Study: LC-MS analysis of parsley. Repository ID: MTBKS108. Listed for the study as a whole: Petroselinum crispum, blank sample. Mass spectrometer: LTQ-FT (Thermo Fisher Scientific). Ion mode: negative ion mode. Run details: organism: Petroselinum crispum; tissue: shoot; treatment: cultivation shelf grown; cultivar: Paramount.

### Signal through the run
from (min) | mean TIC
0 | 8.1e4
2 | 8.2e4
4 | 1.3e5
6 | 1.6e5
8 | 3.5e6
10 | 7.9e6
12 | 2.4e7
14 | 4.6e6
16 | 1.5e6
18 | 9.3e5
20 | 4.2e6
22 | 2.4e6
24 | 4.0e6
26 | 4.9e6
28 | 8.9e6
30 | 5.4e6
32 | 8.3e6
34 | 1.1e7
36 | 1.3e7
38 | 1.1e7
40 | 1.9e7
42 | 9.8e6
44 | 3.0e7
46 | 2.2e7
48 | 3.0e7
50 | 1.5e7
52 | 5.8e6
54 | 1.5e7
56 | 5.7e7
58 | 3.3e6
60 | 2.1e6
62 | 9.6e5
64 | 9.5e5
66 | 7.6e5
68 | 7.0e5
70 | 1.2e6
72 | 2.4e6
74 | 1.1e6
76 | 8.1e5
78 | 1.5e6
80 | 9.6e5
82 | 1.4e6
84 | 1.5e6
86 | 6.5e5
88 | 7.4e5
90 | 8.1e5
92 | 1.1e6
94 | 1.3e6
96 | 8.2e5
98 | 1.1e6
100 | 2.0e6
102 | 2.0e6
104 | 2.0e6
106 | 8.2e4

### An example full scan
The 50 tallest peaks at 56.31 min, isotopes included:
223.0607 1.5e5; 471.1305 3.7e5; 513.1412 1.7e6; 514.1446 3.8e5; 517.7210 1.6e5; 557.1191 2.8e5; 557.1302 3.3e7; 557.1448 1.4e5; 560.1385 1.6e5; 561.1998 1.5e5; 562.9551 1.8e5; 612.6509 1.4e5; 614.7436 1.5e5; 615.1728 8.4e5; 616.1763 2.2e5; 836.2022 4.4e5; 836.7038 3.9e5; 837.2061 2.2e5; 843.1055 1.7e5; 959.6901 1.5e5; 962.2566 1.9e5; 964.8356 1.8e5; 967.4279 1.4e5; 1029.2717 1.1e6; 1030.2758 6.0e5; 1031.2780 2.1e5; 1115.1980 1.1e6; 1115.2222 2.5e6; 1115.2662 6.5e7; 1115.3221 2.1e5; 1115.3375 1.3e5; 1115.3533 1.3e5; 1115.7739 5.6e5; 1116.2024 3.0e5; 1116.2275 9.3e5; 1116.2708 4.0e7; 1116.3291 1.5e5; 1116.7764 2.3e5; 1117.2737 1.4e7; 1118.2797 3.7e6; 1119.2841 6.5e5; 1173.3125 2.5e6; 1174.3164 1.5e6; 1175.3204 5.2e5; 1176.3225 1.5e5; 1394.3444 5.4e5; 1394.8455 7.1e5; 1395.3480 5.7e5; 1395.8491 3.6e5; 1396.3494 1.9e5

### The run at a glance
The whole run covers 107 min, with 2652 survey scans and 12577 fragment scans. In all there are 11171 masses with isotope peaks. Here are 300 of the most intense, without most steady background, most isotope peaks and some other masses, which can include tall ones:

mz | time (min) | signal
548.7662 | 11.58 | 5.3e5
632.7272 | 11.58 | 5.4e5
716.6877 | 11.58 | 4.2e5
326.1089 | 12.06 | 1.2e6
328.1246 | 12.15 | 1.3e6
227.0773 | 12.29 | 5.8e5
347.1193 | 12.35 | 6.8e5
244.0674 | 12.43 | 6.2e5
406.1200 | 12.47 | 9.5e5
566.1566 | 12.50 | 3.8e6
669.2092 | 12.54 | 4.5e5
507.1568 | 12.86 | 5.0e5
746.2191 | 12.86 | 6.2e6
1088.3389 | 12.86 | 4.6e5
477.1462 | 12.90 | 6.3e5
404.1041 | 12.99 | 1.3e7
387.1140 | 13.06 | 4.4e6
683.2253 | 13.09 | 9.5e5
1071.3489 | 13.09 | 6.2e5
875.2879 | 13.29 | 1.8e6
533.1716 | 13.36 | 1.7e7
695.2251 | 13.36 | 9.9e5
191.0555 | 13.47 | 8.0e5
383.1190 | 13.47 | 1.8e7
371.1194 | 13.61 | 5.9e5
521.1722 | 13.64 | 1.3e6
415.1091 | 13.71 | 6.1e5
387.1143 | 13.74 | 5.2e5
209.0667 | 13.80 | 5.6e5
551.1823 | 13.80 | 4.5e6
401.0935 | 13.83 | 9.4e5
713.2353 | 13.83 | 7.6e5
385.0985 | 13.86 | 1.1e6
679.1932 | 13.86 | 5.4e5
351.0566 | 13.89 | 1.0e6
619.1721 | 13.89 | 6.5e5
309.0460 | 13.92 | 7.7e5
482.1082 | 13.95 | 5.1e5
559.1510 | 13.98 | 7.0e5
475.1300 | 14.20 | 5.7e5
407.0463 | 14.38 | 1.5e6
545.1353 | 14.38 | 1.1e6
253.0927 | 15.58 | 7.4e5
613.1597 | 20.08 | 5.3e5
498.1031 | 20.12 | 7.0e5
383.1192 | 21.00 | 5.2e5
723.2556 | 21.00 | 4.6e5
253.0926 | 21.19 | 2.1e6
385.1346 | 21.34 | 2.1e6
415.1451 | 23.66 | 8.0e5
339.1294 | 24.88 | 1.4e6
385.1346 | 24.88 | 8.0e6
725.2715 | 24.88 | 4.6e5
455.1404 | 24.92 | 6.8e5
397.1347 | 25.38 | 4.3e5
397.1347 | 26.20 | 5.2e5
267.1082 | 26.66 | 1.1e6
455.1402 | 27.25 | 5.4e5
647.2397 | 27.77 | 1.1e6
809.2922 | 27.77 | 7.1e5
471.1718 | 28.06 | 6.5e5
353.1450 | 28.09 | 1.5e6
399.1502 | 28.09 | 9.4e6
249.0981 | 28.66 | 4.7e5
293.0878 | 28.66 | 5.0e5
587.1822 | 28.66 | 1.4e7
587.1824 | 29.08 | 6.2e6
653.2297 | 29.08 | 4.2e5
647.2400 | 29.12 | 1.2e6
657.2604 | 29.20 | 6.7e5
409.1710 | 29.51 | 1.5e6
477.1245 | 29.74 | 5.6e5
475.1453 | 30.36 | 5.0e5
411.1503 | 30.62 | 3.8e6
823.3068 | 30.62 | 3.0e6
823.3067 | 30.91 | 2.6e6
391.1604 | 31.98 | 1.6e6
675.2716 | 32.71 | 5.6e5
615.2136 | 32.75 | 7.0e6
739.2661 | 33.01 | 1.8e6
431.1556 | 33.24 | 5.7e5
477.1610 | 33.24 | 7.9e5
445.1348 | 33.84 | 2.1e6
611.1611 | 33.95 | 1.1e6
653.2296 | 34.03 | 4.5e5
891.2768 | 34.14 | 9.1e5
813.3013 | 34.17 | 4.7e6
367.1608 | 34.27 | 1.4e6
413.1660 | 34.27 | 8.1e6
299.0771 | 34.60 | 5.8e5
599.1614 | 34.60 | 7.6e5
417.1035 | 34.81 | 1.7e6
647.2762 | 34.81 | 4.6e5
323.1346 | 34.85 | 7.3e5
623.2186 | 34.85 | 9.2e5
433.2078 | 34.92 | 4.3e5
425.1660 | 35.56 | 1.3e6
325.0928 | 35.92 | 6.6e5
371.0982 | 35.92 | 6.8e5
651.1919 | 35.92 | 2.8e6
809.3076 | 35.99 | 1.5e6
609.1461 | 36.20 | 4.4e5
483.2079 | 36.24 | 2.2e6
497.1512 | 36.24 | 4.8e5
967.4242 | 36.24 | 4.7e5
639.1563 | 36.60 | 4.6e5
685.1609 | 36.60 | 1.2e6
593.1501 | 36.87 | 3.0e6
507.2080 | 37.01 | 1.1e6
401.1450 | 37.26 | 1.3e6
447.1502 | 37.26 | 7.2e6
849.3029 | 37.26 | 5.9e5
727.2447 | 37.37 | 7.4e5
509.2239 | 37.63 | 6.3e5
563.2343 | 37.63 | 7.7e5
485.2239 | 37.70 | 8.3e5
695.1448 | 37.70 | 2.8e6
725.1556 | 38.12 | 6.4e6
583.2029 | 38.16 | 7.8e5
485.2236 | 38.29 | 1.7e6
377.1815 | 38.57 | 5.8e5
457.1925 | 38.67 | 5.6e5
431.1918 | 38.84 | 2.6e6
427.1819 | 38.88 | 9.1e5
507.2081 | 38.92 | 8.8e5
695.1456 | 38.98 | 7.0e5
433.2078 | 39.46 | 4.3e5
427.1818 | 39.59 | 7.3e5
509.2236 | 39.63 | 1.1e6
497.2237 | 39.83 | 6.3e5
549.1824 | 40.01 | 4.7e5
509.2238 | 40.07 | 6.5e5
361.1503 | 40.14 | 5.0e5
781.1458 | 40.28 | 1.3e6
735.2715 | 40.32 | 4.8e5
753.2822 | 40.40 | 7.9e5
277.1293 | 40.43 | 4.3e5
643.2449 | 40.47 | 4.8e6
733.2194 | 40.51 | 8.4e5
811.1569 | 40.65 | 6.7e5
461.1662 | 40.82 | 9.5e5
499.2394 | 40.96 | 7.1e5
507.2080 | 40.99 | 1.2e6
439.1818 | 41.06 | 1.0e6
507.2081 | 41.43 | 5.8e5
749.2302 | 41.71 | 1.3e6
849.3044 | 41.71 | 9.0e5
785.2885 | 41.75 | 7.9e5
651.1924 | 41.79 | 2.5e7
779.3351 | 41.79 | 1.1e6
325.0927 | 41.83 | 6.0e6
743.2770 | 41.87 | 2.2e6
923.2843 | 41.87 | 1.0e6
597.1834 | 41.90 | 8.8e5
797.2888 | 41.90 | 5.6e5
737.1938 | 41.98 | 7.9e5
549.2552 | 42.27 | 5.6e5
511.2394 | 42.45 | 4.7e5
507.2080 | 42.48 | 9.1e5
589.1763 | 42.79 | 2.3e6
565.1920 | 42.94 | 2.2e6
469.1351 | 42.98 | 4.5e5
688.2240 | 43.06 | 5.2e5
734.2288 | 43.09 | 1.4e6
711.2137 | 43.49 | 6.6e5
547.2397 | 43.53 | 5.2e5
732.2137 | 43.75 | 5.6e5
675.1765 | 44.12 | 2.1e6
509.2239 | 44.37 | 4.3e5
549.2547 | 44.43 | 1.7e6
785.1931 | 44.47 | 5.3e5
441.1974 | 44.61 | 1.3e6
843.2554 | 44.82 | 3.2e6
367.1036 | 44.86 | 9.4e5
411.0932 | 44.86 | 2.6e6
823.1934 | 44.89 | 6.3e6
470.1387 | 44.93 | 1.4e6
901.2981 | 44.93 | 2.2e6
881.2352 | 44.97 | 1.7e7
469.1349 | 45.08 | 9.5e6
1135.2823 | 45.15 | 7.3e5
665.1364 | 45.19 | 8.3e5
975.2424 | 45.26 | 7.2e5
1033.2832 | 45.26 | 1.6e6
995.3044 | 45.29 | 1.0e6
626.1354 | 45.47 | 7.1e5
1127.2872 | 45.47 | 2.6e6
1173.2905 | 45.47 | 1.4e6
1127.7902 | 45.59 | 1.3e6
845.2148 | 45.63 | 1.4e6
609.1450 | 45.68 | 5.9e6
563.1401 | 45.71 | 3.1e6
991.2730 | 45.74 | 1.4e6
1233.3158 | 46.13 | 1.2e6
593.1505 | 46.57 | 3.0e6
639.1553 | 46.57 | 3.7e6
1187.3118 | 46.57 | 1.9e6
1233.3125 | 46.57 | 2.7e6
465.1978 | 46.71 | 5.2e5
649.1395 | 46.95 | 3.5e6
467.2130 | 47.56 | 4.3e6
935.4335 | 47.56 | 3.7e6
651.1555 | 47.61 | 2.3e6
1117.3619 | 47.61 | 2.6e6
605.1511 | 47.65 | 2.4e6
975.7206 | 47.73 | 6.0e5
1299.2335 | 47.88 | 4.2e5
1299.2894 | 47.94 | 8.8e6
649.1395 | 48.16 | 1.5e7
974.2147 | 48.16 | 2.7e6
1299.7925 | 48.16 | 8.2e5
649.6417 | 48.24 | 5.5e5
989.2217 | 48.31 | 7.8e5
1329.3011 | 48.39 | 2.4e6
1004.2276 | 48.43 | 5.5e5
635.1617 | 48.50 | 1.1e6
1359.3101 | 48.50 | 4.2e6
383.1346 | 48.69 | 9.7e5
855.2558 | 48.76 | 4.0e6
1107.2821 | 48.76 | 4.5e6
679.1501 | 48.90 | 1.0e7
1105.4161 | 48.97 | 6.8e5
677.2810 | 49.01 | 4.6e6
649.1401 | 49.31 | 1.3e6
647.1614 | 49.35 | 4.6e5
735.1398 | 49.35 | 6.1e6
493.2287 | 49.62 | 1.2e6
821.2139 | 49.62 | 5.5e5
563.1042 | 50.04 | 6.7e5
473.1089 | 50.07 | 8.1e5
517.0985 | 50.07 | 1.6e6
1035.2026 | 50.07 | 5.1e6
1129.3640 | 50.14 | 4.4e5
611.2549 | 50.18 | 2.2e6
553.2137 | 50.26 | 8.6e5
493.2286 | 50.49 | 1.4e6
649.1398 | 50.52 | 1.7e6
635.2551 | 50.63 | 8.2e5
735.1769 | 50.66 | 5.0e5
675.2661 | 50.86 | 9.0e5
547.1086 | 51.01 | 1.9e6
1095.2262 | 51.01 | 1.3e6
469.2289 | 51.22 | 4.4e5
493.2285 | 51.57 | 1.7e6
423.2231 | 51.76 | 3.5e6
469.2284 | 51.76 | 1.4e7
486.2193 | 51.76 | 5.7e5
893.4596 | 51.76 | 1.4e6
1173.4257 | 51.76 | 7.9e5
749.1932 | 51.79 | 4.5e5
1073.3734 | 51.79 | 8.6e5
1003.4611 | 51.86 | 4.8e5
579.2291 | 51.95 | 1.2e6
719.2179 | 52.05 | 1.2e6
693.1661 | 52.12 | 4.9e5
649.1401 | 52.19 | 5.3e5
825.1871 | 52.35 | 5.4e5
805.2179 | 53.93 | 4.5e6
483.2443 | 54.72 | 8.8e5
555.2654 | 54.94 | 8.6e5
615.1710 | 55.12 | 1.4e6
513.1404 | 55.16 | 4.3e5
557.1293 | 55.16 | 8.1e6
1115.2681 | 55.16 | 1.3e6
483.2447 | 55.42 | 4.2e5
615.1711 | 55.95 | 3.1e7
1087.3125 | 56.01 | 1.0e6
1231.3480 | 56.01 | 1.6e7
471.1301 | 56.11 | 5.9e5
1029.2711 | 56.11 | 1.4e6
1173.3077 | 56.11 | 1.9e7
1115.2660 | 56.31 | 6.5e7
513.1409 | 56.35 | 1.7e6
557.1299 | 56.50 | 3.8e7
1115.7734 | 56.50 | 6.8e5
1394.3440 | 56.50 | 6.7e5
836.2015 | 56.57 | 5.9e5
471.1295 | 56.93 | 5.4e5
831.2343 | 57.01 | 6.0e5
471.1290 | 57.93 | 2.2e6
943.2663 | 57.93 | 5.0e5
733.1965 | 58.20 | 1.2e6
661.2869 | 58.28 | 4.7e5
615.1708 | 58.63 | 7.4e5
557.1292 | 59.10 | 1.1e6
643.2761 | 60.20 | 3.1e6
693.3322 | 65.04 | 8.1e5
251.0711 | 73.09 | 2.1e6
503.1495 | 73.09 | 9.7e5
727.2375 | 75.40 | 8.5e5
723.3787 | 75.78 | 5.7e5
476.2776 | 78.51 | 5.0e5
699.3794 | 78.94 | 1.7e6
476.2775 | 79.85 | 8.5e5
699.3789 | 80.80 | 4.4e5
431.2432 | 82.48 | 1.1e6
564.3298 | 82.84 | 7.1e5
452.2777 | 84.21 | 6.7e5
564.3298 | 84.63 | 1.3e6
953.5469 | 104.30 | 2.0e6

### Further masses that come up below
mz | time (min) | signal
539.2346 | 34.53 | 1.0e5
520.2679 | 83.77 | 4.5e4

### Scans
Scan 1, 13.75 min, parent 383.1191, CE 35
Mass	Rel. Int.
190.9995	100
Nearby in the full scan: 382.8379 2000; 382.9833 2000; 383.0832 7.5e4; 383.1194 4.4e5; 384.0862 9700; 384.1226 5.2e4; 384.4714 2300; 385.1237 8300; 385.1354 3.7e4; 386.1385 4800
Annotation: Tentatively Quinic acid, O=C(O)C1(O)CC(O)C(O)C(O)C1 or a related isomer (C7H12O6, [2M-H]-). Another ion of the same compound would help confirm this.

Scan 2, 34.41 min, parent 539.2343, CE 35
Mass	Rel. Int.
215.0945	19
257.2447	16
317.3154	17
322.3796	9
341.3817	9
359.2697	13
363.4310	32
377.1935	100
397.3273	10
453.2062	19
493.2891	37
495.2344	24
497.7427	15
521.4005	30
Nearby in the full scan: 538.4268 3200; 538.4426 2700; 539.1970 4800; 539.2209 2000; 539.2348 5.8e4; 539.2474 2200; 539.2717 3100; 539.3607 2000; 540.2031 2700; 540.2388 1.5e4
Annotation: Tentatively atorvastatin lactone, CC(C)c1c(C(=O)Nc2ccccc2)c(-c2ccccc2)c(-c2ccc(F)cc2)n1CCC1CC(O)CC(=O)O1 (C33H33FN2O4, [M-H]-). Much of the strong signal is not assigned to this ion.

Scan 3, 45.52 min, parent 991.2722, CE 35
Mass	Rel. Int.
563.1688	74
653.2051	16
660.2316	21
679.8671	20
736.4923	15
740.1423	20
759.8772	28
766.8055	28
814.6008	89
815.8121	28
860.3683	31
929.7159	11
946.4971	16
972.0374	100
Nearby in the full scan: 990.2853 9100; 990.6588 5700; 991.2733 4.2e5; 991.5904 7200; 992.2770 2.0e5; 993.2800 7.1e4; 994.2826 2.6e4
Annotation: Ion C45H51O25-, likely [M+CH3COO]- of C43H48O23; structure open. Much of the strong signal is not assigned to this ion.

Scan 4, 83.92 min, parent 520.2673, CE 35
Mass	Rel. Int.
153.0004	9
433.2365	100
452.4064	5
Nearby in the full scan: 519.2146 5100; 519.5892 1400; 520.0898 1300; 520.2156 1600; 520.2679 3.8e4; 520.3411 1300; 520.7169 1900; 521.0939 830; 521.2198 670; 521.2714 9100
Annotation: Probably LPS 18:2, C24H44NO9P, as [M-H]-.
Peak formulas, by exact mass:
433.2365: C21H38O7P- loss of C3H5NO2

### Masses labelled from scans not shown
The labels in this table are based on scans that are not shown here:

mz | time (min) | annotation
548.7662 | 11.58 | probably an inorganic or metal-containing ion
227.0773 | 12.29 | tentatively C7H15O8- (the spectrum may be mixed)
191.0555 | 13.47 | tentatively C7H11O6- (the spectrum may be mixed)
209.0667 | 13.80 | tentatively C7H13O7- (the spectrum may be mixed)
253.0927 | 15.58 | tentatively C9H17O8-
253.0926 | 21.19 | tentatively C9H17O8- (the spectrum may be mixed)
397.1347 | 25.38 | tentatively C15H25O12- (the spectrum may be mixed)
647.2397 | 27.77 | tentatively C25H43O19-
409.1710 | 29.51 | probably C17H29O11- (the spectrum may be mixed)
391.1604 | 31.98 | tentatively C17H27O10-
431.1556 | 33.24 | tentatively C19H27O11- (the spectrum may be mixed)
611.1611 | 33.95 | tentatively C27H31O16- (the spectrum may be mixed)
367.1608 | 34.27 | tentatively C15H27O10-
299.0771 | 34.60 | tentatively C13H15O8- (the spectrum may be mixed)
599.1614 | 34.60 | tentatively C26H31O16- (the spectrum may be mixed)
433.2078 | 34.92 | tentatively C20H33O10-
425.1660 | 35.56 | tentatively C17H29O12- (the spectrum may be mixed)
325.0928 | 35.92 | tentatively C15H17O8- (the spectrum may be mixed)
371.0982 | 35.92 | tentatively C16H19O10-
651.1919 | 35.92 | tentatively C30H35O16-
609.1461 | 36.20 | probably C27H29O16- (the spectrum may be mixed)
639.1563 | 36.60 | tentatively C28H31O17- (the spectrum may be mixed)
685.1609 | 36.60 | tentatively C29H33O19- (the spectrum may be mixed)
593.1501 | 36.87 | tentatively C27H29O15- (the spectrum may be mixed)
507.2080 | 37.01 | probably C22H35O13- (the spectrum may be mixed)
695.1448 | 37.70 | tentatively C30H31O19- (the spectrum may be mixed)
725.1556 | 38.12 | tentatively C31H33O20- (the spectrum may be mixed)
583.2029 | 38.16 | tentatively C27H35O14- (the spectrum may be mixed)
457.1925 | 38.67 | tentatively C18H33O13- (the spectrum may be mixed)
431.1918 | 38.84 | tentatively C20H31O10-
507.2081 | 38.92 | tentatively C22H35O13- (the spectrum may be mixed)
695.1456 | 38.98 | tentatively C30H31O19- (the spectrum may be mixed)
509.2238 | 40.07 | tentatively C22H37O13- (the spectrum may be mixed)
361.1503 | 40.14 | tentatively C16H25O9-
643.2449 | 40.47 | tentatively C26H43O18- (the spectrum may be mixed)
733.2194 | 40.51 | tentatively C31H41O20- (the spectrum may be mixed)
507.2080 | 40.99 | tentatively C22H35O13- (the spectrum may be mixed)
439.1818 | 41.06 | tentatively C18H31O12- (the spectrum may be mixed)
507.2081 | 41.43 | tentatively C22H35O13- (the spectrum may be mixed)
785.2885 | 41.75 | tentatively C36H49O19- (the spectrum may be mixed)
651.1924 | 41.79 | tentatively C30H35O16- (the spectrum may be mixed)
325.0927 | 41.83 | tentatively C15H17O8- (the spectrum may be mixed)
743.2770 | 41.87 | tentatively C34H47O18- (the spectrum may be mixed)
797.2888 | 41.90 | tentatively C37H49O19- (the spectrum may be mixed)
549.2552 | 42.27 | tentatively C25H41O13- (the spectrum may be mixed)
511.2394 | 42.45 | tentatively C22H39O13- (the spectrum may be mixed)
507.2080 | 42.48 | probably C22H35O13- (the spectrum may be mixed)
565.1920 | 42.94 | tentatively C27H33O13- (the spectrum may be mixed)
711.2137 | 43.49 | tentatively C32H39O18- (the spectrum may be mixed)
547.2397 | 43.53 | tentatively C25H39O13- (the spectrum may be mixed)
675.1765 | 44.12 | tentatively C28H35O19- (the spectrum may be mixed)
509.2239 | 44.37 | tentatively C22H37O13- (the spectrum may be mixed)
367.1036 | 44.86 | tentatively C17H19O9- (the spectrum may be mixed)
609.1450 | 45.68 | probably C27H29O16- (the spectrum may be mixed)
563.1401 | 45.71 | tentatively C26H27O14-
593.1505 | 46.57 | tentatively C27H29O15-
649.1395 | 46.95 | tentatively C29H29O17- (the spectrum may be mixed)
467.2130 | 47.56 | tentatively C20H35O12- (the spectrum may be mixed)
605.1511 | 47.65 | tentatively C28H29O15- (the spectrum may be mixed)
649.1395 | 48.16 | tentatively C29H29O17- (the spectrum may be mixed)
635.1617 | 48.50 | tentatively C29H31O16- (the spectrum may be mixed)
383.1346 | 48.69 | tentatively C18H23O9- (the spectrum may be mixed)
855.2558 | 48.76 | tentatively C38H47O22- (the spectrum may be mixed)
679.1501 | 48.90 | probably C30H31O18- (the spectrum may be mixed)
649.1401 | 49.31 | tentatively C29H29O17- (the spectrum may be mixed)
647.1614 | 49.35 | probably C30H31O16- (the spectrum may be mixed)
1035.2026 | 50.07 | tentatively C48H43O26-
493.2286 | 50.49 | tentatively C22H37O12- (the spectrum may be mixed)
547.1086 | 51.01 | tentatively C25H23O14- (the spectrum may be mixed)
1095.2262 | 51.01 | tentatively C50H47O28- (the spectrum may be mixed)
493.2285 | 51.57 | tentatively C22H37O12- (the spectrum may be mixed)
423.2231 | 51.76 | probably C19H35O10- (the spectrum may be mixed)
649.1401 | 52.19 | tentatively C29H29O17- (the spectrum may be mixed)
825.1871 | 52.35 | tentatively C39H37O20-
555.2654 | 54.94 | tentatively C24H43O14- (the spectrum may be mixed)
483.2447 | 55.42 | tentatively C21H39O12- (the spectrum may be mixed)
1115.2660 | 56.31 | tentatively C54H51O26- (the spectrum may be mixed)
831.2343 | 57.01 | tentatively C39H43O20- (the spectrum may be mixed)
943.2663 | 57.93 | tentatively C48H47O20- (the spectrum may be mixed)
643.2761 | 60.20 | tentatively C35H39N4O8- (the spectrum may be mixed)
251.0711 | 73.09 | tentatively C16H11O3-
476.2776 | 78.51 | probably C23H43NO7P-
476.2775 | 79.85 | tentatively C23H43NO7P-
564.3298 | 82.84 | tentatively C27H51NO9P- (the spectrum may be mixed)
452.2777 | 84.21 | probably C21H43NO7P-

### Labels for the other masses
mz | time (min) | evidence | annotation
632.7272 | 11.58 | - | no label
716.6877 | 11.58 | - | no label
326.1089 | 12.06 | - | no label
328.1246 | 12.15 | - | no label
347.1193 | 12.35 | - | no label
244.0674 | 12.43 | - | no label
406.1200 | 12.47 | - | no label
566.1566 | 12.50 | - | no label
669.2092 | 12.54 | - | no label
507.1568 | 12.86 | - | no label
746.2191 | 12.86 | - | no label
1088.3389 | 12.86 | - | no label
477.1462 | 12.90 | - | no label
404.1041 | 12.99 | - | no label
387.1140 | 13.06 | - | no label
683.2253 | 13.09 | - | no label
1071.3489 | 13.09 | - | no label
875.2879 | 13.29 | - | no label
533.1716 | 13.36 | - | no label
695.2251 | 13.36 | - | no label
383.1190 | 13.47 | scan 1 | tentatively Quinic acid or an isomer, C7H12O6 [2M-H]-
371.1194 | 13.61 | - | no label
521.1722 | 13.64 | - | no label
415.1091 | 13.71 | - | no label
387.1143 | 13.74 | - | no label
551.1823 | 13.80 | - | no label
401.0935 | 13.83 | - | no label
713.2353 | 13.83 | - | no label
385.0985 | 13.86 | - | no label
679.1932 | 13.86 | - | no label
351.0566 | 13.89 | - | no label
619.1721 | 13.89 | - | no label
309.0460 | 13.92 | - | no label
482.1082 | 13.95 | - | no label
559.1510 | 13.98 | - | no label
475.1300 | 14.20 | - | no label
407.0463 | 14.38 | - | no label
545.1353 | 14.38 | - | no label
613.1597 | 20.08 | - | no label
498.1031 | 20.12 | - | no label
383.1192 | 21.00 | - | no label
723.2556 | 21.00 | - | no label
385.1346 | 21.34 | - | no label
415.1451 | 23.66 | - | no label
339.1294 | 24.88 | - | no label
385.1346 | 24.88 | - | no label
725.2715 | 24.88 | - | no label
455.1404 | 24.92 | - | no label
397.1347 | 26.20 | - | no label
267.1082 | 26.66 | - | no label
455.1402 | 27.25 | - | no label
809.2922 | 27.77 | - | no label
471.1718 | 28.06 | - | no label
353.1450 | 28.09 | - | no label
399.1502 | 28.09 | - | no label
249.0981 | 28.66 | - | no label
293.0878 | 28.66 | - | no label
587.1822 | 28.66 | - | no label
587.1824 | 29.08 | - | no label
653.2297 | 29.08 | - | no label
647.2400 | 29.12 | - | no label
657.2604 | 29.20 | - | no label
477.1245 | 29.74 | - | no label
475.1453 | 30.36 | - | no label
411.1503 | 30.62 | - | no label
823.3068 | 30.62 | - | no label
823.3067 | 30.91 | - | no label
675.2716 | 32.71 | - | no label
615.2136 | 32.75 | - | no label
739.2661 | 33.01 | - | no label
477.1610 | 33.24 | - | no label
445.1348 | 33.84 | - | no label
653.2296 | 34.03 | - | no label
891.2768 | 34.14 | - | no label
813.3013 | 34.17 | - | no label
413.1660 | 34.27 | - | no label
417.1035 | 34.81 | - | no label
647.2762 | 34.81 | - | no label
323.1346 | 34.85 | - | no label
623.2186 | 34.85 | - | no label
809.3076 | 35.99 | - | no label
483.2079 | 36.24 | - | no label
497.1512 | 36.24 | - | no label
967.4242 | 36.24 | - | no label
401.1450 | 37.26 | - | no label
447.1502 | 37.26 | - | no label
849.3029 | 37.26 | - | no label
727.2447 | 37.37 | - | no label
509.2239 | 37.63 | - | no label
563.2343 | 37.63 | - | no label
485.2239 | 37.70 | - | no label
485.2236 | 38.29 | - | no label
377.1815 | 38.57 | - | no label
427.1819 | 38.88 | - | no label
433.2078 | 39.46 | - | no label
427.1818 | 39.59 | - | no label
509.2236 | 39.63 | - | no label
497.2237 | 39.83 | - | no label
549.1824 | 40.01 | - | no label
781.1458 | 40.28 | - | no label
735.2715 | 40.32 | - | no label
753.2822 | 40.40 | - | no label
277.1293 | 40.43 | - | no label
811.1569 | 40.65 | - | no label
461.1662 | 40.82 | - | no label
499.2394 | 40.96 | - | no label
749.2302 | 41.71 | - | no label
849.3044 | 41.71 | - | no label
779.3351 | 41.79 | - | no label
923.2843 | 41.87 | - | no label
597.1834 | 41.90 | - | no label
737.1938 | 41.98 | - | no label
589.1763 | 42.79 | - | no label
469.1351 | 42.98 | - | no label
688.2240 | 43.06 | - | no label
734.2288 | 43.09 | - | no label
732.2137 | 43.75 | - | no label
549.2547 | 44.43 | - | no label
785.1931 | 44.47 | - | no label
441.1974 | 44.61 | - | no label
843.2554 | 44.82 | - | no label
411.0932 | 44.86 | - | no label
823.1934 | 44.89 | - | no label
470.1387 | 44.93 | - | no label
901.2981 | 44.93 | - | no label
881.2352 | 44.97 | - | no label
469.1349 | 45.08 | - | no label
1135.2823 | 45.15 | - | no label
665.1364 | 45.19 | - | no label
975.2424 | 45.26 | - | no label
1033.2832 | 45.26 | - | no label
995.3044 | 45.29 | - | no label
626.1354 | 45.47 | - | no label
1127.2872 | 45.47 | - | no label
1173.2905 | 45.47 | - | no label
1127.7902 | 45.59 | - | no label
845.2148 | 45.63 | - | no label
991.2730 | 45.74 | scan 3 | probably C43H48O23 [M+CH3COO]- (the spectrum may be mixed)
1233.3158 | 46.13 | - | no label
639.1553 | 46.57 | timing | probably [M+HCOO]- of the molecule that gives 593.1505 (tentatively C27H30O15)
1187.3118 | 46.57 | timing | probably [2M-H]- of the molecule that gives 593.1505 (tentatively C27H30O15)
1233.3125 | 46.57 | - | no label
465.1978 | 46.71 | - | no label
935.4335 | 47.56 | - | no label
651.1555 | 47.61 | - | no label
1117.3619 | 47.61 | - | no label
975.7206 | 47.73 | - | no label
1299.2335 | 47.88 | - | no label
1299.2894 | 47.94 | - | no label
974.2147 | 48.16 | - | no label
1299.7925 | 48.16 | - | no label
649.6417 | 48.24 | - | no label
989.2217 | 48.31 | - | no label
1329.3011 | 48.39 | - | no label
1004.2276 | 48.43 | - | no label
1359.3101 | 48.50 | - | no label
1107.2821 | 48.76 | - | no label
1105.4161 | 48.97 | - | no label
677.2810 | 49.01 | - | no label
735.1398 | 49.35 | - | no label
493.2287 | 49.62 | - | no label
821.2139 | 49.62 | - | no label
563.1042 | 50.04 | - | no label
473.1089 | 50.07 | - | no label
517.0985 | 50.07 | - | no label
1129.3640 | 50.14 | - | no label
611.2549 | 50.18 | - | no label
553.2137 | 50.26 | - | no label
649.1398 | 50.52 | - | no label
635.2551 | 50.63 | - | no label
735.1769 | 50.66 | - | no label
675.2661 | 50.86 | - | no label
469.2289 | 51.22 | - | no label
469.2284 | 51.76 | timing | probably [M+HCOO]- of the molecule that gives 423.2231 (C19H36O10)
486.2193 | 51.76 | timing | probably [M+NO3]- of the molecule that gives 423.2231 (C19H36O10)
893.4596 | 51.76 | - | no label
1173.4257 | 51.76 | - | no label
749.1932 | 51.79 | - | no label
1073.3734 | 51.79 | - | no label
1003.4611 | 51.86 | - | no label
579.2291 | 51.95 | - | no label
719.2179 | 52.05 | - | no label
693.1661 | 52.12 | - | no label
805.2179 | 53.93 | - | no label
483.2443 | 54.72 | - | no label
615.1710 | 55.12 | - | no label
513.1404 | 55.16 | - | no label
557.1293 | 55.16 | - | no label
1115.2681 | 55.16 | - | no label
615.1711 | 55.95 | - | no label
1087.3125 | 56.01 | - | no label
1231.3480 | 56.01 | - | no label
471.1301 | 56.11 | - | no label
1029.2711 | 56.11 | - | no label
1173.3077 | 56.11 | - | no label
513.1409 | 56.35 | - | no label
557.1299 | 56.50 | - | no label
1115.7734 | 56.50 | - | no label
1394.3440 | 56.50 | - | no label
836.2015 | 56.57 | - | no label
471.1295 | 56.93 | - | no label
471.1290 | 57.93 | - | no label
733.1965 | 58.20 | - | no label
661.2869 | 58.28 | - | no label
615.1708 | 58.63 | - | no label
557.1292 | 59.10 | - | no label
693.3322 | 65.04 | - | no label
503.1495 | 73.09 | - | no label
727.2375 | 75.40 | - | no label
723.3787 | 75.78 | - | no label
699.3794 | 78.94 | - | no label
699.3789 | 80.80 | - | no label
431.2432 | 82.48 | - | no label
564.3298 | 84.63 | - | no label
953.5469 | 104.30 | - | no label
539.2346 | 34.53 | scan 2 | tentatively atorvastatin lactone, C33H33FN2O4 [M-H]- (the spectrum may be mixed)
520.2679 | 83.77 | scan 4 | likely LPS 18:2, C24H44NO9P [M-H]-

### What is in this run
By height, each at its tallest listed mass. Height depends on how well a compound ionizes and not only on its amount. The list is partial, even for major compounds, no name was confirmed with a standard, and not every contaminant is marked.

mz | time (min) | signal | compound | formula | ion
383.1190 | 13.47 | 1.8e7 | tentatively Quinic acid or an isomer | C7H12O6 | [2M-H]-
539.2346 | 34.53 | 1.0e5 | tentatively atorvastatin lactone (the spectrum may be mixed) | C33H33FN2O4 | [M-H]-
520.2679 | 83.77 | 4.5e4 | likely LPS 18:2 | C24H44NO9P | [M-H]-